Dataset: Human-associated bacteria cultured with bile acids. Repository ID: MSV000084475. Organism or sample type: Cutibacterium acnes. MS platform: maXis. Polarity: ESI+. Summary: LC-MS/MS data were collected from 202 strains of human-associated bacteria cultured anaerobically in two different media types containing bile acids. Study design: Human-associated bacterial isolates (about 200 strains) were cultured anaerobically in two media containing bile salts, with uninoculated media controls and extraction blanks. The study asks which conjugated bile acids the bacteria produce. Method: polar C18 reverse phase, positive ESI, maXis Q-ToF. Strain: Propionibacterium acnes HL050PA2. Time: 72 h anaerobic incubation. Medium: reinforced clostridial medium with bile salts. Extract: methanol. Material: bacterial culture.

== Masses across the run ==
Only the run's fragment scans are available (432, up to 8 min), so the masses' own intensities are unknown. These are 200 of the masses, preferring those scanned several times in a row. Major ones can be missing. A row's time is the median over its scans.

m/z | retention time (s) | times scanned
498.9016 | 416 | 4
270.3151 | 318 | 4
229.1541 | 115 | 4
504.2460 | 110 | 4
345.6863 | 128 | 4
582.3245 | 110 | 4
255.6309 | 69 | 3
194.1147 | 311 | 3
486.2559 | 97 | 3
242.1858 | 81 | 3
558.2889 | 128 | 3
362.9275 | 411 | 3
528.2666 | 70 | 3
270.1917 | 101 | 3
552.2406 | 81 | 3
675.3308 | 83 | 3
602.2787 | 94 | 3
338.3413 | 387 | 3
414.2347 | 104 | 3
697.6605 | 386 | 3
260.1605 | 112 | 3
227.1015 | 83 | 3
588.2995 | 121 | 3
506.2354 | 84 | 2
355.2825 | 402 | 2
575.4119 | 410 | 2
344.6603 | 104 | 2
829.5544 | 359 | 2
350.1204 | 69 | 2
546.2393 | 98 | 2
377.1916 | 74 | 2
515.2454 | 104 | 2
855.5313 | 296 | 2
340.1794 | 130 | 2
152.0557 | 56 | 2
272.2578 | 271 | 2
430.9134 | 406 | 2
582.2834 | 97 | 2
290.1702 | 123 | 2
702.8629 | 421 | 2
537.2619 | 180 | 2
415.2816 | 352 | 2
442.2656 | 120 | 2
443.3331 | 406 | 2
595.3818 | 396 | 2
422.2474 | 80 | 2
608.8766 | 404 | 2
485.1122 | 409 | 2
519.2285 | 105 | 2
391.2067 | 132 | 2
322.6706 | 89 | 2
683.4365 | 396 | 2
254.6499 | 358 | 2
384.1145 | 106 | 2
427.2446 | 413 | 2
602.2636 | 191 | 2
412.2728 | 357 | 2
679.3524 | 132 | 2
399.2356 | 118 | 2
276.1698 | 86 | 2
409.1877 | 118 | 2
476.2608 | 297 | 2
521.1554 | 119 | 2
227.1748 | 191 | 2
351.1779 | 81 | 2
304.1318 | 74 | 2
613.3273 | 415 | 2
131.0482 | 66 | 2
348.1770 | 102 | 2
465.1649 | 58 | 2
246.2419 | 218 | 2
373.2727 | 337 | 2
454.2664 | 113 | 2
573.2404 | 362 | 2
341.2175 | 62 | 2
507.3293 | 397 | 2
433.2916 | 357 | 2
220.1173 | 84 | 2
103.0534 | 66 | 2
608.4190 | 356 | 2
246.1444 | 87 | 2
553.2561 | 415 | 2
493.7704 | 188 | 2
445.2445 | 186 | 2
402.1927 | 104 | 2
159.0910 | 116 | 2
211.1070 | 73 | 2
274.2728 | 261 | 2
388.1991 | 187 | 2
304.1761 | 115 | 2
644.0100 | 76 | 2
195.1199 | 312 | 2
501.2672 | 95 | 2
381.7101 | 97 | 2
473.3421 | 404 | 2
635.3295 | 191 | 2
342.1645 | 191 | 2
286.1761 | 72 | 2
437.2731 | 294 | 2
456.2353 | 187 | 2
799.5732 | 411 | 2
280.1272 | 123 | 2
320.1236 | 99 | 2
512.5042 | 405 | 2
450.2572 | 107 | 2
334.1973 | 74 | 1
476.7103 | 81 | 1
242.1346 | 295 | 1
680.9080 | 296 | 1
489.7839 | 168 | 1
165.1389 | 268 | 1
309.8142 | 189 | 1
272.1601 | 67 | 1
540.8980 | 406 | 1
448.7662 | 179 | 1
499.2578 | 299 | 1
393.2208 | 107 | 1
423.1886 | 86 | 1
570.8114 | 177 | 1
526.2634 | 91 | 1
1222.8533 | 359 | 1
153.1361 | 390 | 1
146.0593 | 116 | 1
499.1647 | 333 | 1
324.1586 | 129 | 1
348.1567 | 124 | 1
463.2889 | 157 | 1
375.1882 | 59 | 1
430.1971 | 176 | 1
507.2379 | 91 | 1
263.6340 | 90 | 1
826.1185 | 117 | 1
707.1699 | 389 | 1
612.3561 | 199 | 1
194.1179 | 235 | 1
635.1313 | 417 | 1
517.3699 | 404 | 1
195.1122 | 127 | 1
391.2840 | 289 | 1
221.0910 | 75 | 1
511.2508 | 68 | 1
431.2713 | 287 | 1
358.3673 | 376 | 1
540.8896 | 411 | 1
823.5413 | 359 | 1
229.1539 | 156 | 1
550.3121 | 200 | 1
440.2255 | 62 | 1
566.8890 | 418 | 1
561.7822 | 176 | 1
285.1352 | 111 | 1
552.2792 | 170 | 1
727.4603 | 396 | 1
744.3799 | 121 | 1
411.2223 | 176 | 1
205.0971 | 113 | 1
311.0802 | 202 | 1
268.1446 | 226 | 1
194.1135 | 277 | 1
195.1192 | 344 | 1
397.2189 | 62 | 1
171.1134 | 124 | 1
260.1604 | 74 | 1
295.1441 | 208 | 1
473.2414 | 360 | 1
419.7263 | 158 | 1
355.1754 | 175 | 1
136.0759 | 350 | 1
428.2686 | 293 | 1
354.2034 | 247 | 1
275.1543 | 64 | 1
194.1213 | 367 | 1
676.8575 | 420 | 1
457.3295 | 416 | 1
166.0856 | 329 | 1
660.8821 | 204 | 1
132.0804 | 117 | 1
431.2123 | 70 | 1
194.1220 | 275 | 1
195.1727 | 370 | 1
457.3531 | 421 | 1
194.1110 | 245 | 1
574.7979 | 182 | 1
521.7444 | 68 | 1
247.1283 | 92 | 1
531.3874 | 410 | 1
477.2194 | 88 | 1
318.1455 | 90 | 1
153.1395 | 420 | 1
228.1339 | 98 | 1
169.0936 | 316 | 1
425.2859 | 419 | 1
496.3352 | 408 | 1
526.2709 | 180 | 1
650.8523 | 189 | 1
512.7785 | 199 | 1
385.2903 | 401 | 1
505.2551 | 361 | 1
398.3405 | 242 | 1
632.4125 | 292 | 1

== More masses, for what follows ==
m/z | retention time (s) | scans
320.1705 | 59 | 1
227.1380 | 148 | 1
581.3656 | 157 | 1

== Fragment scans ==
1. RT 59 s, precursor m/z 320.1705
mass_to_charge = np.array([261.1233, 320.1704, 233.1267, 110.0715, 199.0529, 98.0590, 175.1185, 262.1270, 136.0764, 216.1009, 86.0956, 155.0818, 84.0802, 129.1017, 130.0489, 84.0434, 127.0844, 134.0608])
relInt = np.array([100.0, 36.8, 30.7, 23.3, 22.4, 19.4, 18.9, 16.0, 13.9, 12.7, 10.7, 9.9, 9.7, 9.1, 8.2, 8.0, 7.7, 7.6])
Tentatively N=C(N)NCCCC1NC(=O)C(Cc2ccc(O)cc2)NC1=O or a related isomer (C15H21N5O3, [M+H]+).
Assigned peaks: 84.0802: C5H10N+; 86.0956: C5H12N+; 110.0715: C5H8N3+; 129.1017: C6H13N2O+ (C9H9N3O2 lost); 134.0608: C8H8NO+ (C7H14N4O2 lost); 136.0764: C8H10NO+ (C7H12N4O2 lost); 155.0818: C7H11N2O2+ (C8H11N3O lost); 175.1185: C6H15N4O2+ (C9H7NO lost); 216.1009: C13H14NO2+ (C2H8N4O lost); 233.1267: C11H15N5O+•; 261.1233: C14H17N2O3+ (CH5N3 lost); 320.1704: C15H22N5O3+ precursor

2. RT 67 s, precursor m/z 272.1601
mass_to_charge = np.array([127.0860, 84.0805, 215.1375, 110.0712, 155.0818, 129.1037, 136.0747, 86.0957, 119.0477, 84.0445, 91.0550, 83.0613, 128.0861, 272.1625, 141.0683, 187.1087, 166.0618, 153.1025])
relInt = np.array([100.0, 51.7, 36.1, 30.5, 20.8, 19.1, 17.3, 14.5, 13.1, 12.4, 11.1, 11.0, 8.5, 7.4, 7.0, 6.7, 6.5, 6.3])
Tentatively Gly-Pro-Val, CC(C)C(NC(=O)C1CCCN1C(=O)CN)C(=O)O or a related isomer (C12H21N3O4, [M+H]+).
Assigned peaks: 83.0613: C4H7N2+ (C8H15NO4 lost); 84.0445: C4H6NO+ (C8H16N2O3 lost); 84.0805: C5H10N+ (C7H12N2O4 lost); 86.0957: C5H12N+ (C7H10N2O4 lost); 91.0550: C7H7+ (C5H15N3O4 lost); 110.0712: C5H8N3+ (C7H14O4 lost); 119.0477: C6H5N3+•; 127.0860: C6H11N2O+ (C6H11NO3 lost); 136.0747: C8H10NO+ (C4H12N2O3 lost); 153.1025: C8H13N2O+ (C4H9NO3 lost); 155.0818: C7H11N2O2+ (C5H11NO2 lost); 187.1087: C8H15N2O3+ (C4H7NO lost); 272.1625: C12H22N3O4+ precursor

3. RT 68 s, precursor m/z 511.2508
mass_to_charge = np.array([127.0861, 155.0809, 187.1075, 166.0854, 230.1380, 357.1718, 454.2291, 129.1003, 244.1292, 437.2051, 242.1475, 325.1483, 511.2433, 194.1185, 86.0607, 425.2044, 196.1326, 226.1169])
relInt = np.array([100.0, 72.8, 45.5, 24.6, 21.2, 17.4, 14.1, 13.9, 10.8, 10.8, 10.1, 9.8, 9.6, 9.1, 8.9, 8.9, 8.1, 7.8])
Tentatively CC(NC(=O)C1CCCN1C(=O)CNC(=O)C1CC(O)CN1C(=O)C1CCCN1C(=O)CN)C(=O)O or a related isomer (C22H34N6O8, [M+H]+).
Assigned peaks: 86.0607: C4H8NO+; 127.0861: C6H11N2O+; 155.0809: C7H11N2O2+; 166.0854: C9H12NO2+; 187.1075: C8H15N2O3+; 194.1185: C11H16NO2+; 196.1326: C11H18NO2+; 230.1380: C11H20NO4+; 242.1475: C9H18N6O2+•; 244.1292: C10H18N3O4+; 454.2291: C20H32N5O7+ (C2H3NO lost)

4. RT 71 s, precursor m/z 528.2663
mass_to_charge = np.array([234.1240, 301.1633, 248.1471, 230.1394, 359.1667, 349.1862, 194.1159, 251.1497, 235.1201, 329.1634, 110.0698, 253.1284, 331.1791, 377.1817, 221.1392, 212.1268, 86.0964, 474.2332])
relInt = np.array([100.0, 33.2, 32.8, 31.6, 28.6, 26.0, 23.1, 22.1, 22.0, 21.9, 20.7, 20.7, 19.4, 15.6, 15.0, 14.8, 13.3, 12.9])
C23H38N5O9+; most likely C23H37N5O9 as [M+H]+. No structure assigned.
Assigned peaks: 86.0964: C5H12N+; 234.1240: C12H16N3O2+; 329.1634: C19H23NO4+•; 474.2332: C23H32N5O6+ (3 H2O lost)
Structure candidates for C23H37N5O9 [M+H]+, most likely first: 0.17 CC(C)CC(NCC(=O)C(O)C(O)C(O)CO)C(=O)NC(Cc1cnc[nH]1)C(=O)N1CCCC1C(=O)O (in silico); 0.03 CCC(C)C(NCC(=O)C(O)C(O)C(O)CO)C(=O)NC(Cc1cnc[nH]1)C(=O)N1CCCC1C(=O)O (in silico); 0.80 other

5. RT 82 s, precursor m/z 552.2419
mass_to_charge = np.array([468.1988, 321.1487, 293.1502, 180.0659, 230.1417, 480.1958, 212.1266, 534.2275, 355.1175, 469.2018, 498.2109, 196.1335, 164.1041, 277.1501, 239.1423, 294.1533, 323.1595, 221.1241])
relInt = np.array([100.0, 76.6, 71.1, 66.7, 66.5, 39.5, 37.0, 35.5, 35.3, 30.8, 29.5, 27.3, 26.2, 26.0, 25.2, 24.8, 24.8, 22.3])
C22H38N3O13+; most likely C22H37N3O13 as [M+H]+. No structure assigned.
Assigned peaks: 180.0659: C9H10NO3+; 196.1335: C11H18NO2+; 230.1417: C14H18N2O+•; 239.1423: C17H19O+; 293.1502: C15H21N2O4+; 323.1595: C16H23N2O5+; 468.1988: C21H30N3O9+; 480.1958: C22H30N3O9+; 498.2109: C22H32N3O10+ (3 H2O lost); 534.2275: C22H36N3O12+ (H2O lost)

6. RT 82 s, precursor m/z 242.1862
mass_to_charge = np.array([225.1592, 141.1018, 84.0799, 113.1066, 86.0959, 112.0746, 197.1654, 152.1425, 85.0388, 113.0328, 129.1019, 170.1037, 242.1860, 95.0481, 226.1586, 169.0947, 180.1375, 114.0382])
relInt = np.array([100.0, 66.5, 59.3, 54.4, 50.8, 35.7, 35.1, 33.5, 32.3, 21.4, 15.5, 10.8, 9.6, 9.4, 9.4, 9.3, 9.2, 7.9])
C12H24N3O2+; most likely C12H23N3O2 as [M+H]+. No structure assigned. Class: Carboxylic acids and derivatives.
Assigned peaks: 84.0799: C5H10N+ (C7H14N2O2 lost); 85.0388: C3H5N2O+ (C9H19NO lost); 86.0959: C5H12N+ (C7H12N2O2 lost); 113.1066: C6H13N2+ (C6H11NO2 lost); 129.1019: C6H13N2O+ (C6H11NO lost); 141.1018: C7H13N2O+ (C5H11NO lost); 152.1425: C10H18N+ (C2H6N2O2 lost); 180.1375: C11H18NO+ (CH6N2O lost); 197.1654: C11H21N2O+ (CH3NO lost); 225.1592: C12H21N2O2+ (NH3 lost); 242.1860: C12H24N3O2+ precursor
Structure candidates for C12H23N3O2 [M+H]+, most likely first: 0.27 3-(4-aminobutyl)-6-(2-methylpropyl)piperazine-2,5-dione, CC(C)CC1NC(=O)C(CCCCN)NC1=O; 0.08 3-(4-aminobutyl)-6-[(2S)-butan-2-yl]piperazine-2,5-dione, CCC(C)C1NC(=O)C(CCCCN)NC1=O (in silico); 0.65 other

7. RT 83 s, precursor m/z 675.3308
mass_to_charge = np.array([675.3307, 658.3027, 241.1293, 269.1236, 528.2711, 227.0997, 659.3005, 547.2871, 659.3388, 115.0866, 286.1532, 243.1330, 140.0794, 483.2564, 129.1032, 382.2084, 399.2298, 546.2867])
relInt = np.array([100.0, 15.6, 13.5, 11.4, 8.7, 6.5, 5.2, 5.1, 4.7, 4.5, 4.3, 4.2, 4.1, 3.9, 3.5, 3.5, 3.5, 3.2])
C27H47N8O12+; most likely C27H46N8O12 as [M+H]+. No structure assigned. This scan alone may not settle the call.
Assigned peaks: 115.0866: C5H11N2O+; 129.1032: C6H13N2O+; 528.2711: C26H36N6O6+•; 546.2867: C22H40N7O9+ (C5H7NO3 lost); 658.3027: C27H44N7O12+ (NH3 lost); 659.3005: C26H43N8O12+ (CH4 lost); 675.3307: C27H47N8O12+ precursor
Structure candidates for C27H46N8O12 [M+H]+, most likely first: 0.12 CC(C)CC(NC(=O)C(CCC(=O)O)NC(=O)C(N)CCCN=C(N)N)C(=O)NC(CCC(=O)O)C(=O)NC(CCC(=O)O)C(=O)O; 0.03 CCC(C)C(NC(=O)C(CCC(=O)O)NC(=O)C(N)CCCNC(=N)N)C(=O)NC(CCC(=O)O)C(=O)NC(CCC(=O)O)C(=O)O (in silico); 0.85 other

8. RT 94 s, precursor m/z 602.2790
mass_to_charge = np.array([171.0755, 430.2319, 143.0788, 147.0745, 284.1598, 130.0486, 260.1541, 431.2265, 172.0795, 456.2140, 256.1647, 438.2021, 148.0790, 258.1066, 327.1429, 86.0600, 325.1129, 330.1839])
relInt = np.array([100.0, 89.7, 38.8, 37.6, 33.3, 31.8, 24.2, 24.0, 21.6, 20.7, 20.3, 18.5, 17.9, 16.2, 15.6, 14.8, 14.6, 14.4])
C24H40N7O11+; most likely C24H39N7O11 as [M+H]+. No structure assigned. Class: Carboxylic acids and derivatives. This scan alone may not settle the call.
Assigned peaks: 86.0600: C4H8NO+; 171.0755: C7H11N2O3+; 256.1647: C12H22N3O3+; 284.1598: C13H22N3O4+; 456.2140: C22H28N6O5+•

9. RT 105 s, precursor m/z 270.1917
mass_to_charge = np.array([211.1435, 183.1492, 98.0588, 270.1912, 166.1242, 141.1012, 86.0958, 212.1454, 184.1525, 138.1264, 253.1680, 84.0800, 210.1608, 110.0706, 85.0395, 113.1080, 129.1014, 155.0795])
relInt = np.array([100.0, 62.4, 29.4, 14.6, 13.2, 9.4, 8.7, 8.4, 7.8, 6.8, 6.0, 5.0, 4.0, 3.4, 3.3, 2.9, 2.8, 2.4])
C12H24N5O2+; most likely C12H23N5O2 as [M+H]+. No structure assigned. Class: Carboxylic acids and derivatives.
Assigned peaks: 84.0800: C5H10N+ (C7H14N4O2 lost); 86.0958: C5H12N+ (C7H12N4O2 lost); 183.1492: C10H19N2O+ (C2H5N3O lost); 210.1608: C11H20N3O+ (CH4N2O lost); 211.1435: C11H19N2O2+ (CH5N3 lost); 270.1912: C12H24N5O2+ precursor
Structure candidates for C12H23N5O2 [M+H]+, most likely first: 0.44 cyclo(L-Leu-Arg), CC(C)CC1NC(=O)C(CCCNC(=N)N)NC1=O; 0.07 CCC(C)C1NC(=O)C(CCCNC(=N)N)NC1=O (in silico); 0.49 other

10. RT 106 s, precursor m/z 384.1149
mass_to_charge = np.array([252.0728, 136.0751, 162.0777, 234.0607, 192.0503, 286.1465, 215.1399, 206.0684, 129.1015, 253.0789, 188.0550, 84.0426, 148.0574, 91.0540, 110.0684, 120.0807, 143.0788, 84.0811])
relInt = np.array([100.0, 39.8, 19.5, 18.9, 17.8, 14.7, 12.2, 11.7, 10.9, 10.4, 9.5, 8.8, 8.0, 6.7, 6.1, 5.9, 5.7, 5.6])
Likely S-N6-succinyladenosine, O=C(O)CC(Nc1ncnc2c1ncn2C1OC(CO)C(O)C1O)C(=O)O (C14H17N5O8, [M+H]+). Class: Purine nucleosides.
Assigned peaks: 84.0811: C5H10N+; 91.0540: C7H7+; 120.0807: C8H10N+; 129.1015: C6H13N2O+; 136.0751: C8H10NO+; 162.0777: C7H8N5+; 188.0550: C7H10NO5+ (C7H8N4O3 lost); 192.0503: C6H10NO6+ (C8H8N4O2 lost); 252.0728: C9H10N5O4+ from *n1cnc2c(NC(CC(=O)O)C(=O)O)ncnc21
Structure candidates for C14H17N5O8 [M+H]+, most likely first: 0.79 S-N6-succinyladenosine, O=C(O)CC(Nc1ncnc2c1ncn2C1OC(CO)C(O)C1O)C(=O)O; 0.21 other

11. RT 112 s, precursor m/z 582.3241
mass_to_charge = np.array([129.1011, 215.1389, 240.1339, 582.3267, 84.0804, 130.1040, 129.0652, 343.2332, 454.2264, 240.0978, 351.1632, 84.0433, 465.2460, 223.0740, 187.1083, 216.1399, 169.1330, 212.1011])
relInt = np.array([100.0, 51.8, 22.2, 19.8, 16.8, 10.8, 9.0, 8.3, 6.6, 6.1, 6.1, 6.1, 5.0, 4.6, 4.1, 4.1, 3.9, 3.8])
C26H44N7O8+; most likely C26H43N7O8 as [M+H]+. No structure assigned. Class: Polypeptides.
Assigned peaks: 84.0804: C5H10N+; 129.0652: C5H9N2O2+; 187.1083: C8H15N2O3+; 215.1389: C10H19N2O3+; 240.1339: C11H18N3O3+; 343.2332: C16H31N4O4+; 351.1632: C11H23N6O7+; 582.3267: C26H44N7O8+ precursor

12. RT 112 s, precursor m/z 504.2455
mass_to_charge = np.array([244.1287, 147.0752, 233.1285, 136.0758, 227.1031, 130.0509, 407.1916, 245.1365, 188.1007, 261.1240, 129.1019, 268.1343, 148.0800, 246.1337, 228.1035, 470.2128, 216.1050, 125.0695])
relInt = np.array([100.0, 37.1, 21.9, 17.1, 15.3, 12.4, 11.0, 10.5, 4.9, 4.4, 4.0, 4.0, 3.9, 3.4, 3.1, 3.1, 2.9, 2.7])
C24H34N5O7+; most likely C24H33N5O7 as [M+H]+. No structure assigned. Class: Polypeptides.
Assigned peaks: 129.1019: C6H13N2O+; 136.0758: C8H10NO+; 227.1031: C10H15N2O4+; 233.1285: C13H17N2O2+; 244.1287: C10H18N3O4+; 261.1240: C14H17N2O3+; 407.1916: C19H27N4O6+ (C5H7NO lost)
Structure candidates for C24H33N5O7 [M+H]+, most likely first: 0.23 NC(=O)CCC(NC(=O)C1CCCN1C(=O)C(Cc1ccc(O)cc1)NC(=O)C1CCCN1)C(=O)O (in silico); 0.77 other

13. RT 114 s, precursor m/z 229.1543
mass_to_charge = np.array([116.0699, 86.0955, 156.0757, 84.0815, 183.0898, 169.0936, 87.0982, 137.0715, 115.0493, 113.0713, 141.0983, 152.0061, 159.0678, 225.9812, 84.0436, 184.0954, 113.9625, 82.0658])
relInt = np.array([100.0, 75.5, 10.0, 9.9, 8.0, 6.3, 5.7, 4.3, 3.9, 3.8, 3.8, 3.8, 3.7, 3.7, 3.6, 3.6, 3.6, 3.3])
C11H21N2O3+; most likely C11H20N2O3 as [M+H]+. No structure assigned. Class: Carboxylic acids and derivatives.
Assigned peaks: 84.0815: C5H10N+ (C6H11NO3 lost); 86.0955: C5H12N+ (C6H9NO3 lost); 116.0699: C5H10NO2+ (C6H11NO lost)
Structure candidates for C11H20N2O3 [M+H]+, most likely first: 0.17 H-Ile-Pro-OH, CCC(C)C(N)C(=O)N1CCCC1C(=O)O; 0.14 Leucylproline, CC(C)CC(N)C(=O)N1CCCC1C(=O)O; 0.69 other

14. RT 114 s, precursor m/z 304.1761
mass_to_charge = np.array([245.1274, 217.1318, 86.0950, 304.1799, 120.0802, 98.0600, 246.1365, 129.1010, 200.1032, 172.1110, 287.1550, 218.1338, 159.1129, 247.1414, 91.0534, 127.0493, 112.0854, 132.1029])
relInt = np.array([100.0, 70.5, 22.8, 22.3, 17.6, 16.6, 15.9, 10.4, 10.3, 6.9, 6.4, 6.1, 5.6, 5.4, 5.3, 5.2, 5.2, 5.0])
Likely N=C(N)NCCCC1NC(=O)C(Cc2ccccc2)NC1=O or a close isomer (C15H21N5O2, [M+H]+). Class: Carboxylic acids and derivatives.
Assigned peaks: 91.0534: C7H7+; 98.0600: C5H8NO+; 120.0802: C8H10N+ (C7H12N4O2 lost); 127.0493: C5H7N2O2+ (C10H15N3 lost); 159.1129: C7H15N2O2+ (C8H7N3 lost); 217.1318: C11H15N5+•; 245.1274: C14H17N2O2+ (CH5N3 lost); 246.1365: C14H18N2O2+•; 304.1799: C15H22N5O2+ precursor

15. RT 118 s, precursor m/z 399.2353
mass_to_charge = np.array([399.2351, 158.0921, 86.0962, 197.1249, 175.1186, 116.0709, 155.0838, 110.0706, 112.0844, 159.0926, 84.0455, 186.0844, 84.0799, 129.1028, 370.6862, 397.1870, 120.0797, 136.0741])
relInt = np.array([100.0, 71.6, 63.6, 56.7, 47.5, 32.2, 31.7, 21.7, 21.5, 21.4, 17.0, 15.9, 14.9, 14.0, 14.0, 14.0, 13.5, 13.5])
Tentatively Pyroglutamylisoleucylarginine, CCC(C)C(NC(=O)C1CCC(=O)N1)C(=O)NC(CCCN=C(N)N)C(=O)O or a related isomer (C17H30N6O5, [M+H]+).
Assigned peaks: 84.0799: C5H10N+; 86.0962: C5H12N+; 110.0706: C5H8N3+; 116.0709: C5H10NO2+; 129.1028: C6H13N2O+; 136.0741: C6H8N4+•; 158.0921: C6H12N3O2+; 175.1186: C6H15N4O2+; 197.1249: C5H17N4O4+; 399.2351: C17H31N6O5+ precursor
Structure candidates for C17H30N6O5 [M+H]+, most likely first: 0.16 Pyroglutamylisoleucylarginine, CCC(C)C(NC(=O)C1CCC(=O)N1)C(=O)NC(CCCN=C(N)N)C(=O)O; 0.10 CC(C)CC(NC(=O)C1CCC(=O)N1)C(=O)NC(CCCN=C(N)N)C(=O)O; 0.74 other

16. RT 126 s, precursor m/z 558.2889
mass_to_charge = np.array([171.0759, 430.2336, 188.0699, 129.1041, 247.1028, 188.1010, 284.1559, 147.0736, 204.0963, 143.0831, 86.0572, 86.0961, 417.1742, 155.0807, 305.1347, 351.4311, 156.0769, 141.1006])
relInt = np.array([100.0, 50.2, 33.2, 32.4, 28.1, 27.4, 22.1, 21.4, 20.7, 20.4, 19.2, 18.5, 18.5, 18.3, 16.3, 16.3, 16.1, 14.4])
C23H40N7O9+; most likely C23H39N7O9 as [M+H]+. No structure assigned. This scan alone may not settle the call.
Assigned peaks: 86.0961: C5H12N+; 155.0807: C7H11N2O2+; 156.0769: C6H10N3O2+; 171.0759: C7H11N2O3+; 188.0699: C11H10NO2+; 247.1028: C8H15N4O5+; 284.1559: C8H22N5O6+; 430.2336: C21H30N6O4+•

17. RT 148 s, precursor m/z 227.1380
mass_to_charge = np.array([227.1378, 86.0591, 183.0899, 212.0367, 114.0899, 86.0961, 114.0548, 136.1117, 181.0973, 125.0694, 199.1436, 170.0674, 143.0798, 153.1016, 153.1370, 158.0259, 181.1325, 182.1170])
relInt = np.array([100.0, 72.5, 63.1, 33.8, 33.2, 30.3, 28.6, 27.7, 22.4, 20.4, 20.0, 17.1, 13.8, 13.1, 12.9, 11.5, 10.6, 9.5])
Likely cyclo(L-Leu-L-4-Hyp), CC(C)CC1NC(=O)C2CC(O)CN2C1=O or a close isomer (C11H18N2O3, [M+H]+). Class: Carboxylic acids and derivatives.
Assigned peaks: 86.0591: C4H8NO+ (C7H11NO2 lost); 86.0961: C5H12N+ (C6H7NO3 lost); 114.0548: C5H8NO2+ (C6H11NO lost); 136.1117: C9H14N+ (C2H5NO3 lost); 153.1016: C8H13N2O+ (C3H6O2 lost); 181.0973: C9H13N2O2+ (C2H6O lost); 181.1325: C10H17N2O+ (CH2O2 lost); 182.1170: C10H16NO2+ (CH3NO lost); 183.0899: C9H13NO3+•; 199.1436: C10H19N2O2+ (CO lost); 227.1378: C11H19N2O3+ precursor
Structure candidates for C11H18N2O3 [M+H]+, most likely first: 0.25 cyclo(L-Leu-L-4-Hyp), CC(C)CC1NC(=O)C2CC(O)CN2C1=O; 0.13 CC(C)CC1NC(=O)C2C(O)CCN2C1=O; 0.05 CCC(C)C1NC(=O)C2CC(O)CN2C1=O; 0.57 other

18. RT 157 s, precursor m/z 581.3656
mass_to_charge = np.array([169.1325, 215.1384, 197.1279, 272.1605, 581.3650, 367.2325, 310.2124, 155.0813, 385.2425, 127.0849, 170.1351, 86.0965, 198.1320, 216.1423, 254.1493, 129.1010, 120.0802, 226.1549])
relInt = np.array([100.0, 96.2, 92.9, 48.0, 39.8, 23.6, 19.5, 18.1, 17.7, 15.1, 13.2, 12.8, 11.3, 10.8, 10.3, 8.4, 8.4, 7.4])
Tentatively CC(C)CC(NC(=O)C(NC(=O)C1CCCN1)C(C)C)C(=O)NCC(=O)N1CCCC1C(=O)NC(C(=O)O)C(C)C or a related isomer (C28H48N6O7, [M+H]+). Class: Polypeptides.
Assigned peaks: 86.0965: C5H12N+; 120.0802: C8H10N+; 155.0813: C7H11N2O2+; 197.1279: C10H17N2O2+; 215.1384: C10H19N2O3+; 226.1549: C11H20N3O2+; 254.1493: C12H20N3O3+; 272.1605: C12H22N3O4+; 310.2124: C16H28N3O3+; 367.2325: C18H31N4O4+; 581.3650: C28H49N6O7+ precursor
Structure candidates for C28H48N6O7 [M+H]+, most likely first: 0.20 CC(C)CC(NC(=O)C(NC(=O)C1CCCN1)C(C)C)C(=O)NCC(=O)N1CCCC1C(=O)NC(C(=O)O)C(C)C; 0.80 other

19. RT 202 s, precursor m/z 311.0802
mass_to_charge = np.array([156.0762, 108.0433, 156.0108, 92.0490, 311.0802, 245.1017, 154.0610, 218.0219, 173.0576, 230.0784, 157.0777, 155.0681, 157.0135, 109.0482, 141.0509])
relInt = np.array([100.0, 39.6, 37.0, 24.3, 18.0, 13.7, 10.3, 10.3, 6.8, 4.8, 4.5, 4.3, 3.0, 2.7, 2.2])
Likely Sulfadimethoxine, COc1cc(NS(=O)(=O)c2ccc(N)cc2)nc(OC)n1 (C12H14N4O4S, [M+H]+). Class: Benzene and substituted derivatives.
Assigned peaks: 92.0490: C6H6N+ from *c1ccc(N)cc1; 108.0433: C4H4N4+•; 154.0610: C6H8N3O2+ from *Nc1cc(OC)nc(OC)n1; 156.0108: C6H6NO2S+ from *S(=O)(=O)c1ccc(N)cc1; 156.0762: C6H10N3O2+ from *Nc1cc(OC)nc(OC)n1; 218.0219: C6H8N3O4S+ from *S(=O)(=O)Nc1cc(OC)nc(OC)n1; 311.0802: C12H15N4O4S+ precursor
Structure candidates for C12H14N4O4S [M+H]+, most likely first: 0.79 Sulfadimethoxine, COc1cc(NS(=O)(=O)c2ccc(N)cc2)nc(OC)n1; 0.09 sulphamoprine, COc1cc(OC)nc(NS(=O)(=O)c2ccc(N)cc2)n1; 0.05 Sulfadoxine, COc1ncnc(NS(=O)(=O)c2ccc(N)cc2)c1OC; 0.07 other

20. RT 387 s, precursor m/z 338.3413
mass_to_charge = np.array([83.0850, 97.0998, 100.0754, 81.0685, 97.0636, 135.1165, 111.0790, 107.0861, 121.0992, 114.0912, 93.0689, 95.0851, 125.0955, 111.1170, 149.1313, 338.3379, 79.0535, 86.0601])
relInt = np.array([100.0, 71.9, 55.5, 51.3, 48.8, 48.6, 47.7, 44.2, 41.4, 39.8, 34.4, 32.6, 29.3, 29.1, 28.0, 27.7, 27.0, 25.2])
C22H44NO+; most likely C22H43NO as [M+H]+. No structure assigned. Class: Fatty Acyls.
Assigned peaks: 79.0535: C6H7+; 83.0850: C6H11+; 86.0601: C4H8NO+; 93.0689: C7H9+; 95.0851: C7H11+; 100.0754: C5H10NO+; 107.0861: C8H11+; 111.1170: C8H15+; 114.0912: C6H12NO+; 125.0955: C8H13O+; 135.1165: C10H15+; 338.3379: C22H44NO+ precursor

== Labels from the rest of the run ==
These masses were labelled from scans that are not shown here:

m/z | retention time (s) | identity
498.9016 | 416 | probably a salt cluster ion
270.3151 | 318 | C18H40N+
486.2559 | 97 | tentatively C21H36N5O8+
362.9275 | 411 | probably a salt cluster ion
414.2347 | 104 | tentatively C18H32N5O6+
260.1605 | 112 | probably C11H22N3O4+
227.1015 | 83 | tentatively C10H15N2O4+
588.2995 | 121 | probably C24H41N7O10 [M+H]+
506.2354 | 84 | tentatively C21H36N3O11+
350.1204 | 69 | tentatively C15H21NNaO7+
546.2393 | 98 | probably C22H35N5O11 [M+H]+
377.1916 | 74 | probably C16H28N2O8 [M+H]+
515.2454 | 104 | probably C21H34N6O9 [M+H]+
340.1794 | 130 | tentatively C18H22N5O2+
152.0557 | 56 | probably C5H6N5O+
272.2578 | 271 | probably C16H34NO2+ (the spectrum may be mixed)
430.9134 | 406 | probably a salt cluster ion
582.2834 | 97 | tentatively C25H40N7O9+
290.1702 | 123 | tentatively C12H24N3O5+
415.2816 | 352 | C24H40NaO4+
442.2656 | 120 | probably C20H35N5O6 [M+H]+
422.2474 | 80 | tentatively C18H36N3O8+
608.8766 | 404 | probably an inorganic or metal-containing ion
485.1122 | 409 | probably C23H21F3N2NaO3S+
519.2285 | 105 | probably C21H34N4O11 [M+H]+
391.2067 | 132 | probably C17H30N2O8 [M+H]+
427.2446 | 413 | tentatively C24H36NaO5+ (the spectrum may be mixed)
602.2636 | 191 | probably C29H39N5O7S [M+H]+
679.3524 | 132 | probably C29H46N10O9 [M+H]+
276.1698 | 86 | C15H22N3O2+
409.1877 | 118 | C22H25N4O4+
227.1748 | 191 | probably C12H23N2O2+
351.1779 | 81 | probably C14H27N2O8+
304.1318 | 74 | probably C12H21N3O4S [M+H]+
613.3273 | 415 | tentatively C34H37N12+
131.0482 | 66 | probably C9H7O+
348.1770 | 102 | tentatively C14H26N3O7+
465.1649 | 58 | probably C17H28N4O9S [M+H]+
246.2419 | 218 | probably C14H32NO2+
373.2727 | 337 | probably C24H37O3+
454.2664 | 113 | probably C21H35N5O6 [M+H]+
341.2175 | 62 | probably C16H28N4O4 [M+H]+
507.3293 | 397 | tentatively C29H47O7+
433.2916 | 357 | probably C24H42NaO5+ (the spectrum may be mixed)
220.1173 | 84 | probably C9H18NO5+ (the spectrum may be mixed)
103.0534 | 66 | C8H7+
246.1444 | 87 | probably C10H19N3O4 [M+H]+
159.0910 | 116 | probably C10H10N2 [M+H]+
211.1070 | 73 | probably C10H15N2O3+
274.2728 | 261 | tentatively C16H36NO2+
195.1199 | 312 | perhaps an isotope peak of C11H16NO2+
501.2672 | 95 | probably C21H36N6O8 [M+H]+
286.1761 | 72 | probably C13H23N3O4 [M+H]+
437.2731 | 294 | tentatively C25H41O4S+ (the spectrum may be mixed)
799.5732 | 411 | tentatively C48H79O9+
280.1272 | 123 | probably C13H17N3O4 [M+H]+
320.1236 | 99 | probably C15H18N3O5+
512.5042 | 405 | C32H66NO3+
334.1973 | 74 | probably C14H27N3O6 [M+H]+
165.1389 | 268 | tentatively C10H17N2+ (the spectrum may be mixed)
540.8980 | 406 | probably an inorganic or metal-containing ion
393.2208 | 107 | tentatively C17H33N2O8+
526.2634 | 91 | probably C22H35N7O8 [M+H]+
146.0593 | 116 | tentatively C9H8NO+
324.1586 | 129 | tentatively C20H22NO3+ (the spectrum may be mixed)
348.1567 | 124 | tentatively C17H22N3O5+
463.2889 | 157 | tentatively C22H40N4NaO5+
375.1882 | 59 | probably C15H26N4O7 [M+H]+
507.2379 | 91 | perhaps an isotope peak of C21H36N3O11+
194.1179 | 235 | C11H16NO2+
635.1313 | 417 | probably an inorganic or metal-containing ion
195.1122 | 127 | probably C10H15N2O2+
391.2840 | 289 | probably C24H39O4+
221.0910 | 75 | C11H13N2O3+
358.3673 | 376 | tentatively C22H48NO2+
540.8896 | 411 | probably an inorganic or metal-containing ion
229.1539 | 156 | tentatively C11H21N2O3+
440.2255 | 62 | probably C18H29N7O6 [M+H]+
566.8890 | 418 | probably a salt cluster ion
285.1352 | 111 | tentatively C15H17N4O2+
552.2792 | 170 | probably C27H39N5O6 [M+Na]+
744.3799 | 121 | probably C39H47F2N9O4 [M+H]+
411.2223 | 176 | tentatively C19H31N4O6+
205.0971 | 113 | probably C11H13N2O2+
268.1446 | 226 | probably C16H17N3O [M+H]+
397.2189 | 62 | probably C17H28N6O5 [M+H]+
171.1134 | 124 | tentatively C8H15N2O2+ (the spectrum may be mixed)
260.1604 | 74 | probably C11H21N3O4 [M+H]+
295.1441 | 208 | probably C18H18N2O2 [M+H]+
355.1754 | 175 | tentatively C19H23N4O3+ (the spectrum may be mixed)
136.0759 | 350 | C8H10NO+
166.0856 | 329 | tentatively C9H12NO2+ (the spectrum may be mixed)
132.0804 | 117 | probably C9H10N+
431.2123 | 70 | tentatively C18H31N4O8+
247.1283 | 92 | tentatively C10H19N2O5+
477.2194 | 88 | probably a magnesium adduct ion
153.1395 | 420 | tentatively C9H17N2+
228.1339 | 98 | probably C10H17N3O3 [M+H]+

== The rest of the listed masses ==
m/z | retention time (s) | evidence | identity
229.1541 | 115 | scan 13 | probably C11H20N2O3 [M+H]+
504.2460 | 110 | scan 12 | probably C24H33N5O7 [M+H]+
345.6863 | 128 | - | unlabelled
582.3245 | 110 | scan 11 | probably C26H43N7O8 [M+H]+
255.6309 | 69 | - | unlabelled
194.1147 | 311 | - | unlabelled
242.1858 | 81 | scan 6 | probably C12H23N3O2 [M+H]+
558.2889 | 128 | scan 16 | probably C23H39N7O9 [M+H]+
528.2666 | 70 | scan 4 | probably C23H37N5O9 [M+H]+
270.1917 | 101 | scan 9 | probably C12H23N5O2 [M+H]+
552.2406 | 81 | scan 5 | probably C22H37N3O13 [M+H]+
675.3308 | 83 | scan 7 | probably C27H46N8O12 [M+H]+
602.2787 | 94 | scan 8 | probably C24H39N7O11 [M+H]+
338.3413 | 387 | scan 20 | probably C22H43NO [M+H]+
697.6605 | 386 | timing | probably [2M+Na]+ of the molecule that gives 338.3413 (C22H43NO)
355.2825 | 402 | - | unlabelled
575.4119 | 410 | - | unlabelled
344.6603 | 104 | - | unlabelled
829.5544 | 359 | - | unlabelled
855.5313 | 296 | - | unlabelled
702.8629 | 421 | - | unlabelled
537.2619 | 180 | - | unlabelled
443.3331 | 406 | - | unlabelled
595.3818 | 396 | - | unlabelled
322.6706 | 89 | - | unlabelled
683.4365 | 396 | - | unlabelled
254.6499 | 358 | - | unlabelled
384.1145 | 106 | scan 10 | likely S-N6-succinyladenosine, C14H17N5O8 [M+H]+
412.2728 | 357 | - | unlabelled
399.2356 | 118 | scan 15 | tentatively Pyroglutamylisoleucylarginine or an isomer, C17H30N6O5 [M+H]+
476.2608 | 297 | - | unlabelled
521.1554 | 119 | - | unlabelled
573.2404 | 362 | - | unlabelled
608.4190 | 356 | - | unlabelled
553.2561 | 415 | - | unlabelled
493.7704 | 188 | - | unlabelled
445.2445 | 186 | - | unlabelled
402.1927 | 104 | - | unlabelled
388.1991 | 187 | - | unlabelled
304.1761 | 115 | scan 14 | likely N=C(N)NCCCC1NC(=O)C(Cc2ccccc2)NC1=O or an isomer, C15H21N5O2 [M+H]+
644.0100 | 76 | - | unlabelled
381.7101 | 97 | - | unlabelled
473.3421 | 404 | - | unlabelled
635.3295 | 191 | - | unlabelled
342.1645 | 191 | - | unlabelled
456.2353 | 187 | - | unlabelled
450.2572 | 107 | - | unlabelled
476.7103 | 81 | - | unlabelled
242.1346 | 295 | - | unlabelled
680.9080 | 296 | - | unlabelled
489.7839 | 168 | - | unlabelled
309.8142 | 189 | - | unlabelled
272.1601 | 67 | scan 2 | tentatively Gly-Pro-Val or an isomer, C12H21N3O4 [M+H]+
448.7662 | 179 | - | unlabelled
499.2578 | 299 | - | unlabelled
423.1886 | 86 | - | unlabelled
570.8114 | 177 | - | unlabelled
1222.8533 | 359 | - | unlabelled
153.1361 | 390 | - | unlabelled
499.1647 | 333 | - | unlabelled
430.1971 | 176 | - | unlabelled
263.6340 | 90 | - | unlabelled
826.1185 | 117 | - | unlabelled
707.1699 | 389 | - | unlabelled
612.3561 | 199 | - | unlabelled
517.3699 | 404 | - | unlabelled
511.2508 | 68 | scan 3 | tentatively CC(NC(=O)C1CCCN1C(=O)CNC(=O)C1CC(O)CN1C(=O)C1CCCN1C(=O)CN)C(=O)O or an isomer, C22H34N6O8 [M+H]+
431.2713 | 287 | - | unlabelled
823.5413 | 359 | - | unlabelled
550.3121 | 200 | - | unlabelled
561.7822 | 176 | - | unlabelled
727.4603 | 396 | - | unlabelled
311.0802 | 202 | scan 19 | likely Sulfadimethoxine, C12H14N4O4S [M+H]+, often an added standard
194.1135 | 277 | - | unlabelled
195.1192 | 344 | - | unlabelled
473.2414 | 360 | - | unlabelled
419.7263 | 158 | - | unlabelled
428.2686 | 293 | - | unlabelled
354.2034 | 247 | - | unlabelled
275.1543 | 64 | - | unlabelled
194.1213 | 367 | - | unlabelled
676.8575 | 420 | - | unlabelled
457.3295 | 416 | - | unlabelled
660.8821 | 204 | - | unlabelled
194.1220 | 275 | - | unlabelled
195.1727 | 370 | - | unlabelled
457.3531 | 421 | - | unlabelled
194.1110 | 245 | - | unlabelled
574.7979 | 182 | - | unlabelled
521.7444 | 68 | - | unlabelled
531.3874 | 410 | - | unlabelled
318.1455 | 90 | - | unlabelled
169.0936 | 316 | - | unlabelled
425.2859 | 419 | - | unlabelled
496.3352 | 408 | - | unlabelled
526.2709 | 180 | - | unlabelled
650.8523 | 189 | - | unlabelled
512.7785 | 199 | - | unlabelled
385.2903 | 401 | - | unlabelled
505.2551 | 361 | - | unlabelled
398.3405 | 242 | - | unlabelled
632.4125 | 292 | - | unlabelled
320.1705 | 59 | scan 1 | tentatively N=C(N)NCCCC1NC(=O)C(Cc2ccc(O)cc2)NC1=O or an isomer, C15H21N5O3 [M+H]+
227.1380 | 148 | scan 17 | likely cyclo(L-Leu-L-4-Hyp) or an isomer, C11H18N2O3 [M+H]+
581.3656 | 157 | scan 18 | tentatively CC(C)CC(NC(=O)C(NC(=O)C1CCCN1)C(C)C)C(=O)NCC(=O)N1CCCC1C(=O)NC(C(=O)O)C(C)C or an isomer, C28H48N6O7 [M+H]+

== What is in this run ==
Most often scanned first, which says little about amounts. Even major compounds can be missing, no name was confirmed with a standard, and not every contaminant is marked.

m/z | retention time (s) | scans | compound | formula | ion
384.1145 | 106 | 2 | likely S-N6-succinyladenosine | C14H17N5O8 | [M+H]+
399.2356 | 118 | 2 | tentatively Pyroglutamylisoleucylarginine or an isomer | C17H30N6O5 | [M+H]+
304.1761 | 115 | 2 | likely N=C(N)NCCCC1NC(=O)C(Cc2ccccc2)NC1=O or an isomer | C15H21N5O2 | [M+H]+
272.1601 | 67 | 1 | tentatively Gly-Pro-Val or an isomer | C12H21N3O4 | [M+H]+
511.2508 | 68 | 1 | tentatively CC(NC(=O)C1CCCN1C(=O)CNC(=O)C1CC(O)CN1C(=O)C1CCCN1C(=O)CN)C(=O)O or an isomer | C22H34N6O8 | [M+H]+
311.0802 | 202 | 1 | likely Sulfadimethoxine, often an added standard | C12H14N4O4S | [M+H]+
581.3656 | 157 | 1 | tentatively CC(C)CC(NC(=O)C(NC(=O)C1CCCN1)C(C)C)C(=O)NCC(=O)N1CCCC1C(=O)NC(C(=O)O)C(C)C or an isomer | C28H48N6O7 | [M+H]+
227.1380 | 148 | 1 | likely cyclo(L-Leu-L-4-Hyp) or an isomer | C11H18N2O3 | [M+H]+
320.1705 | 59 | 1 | tentatively N=C(N)NCCCC1NC(=O)C(Cc2ccc(O)cc2)NC1=O or an isomer | C15H21N5O3 | [M+H]+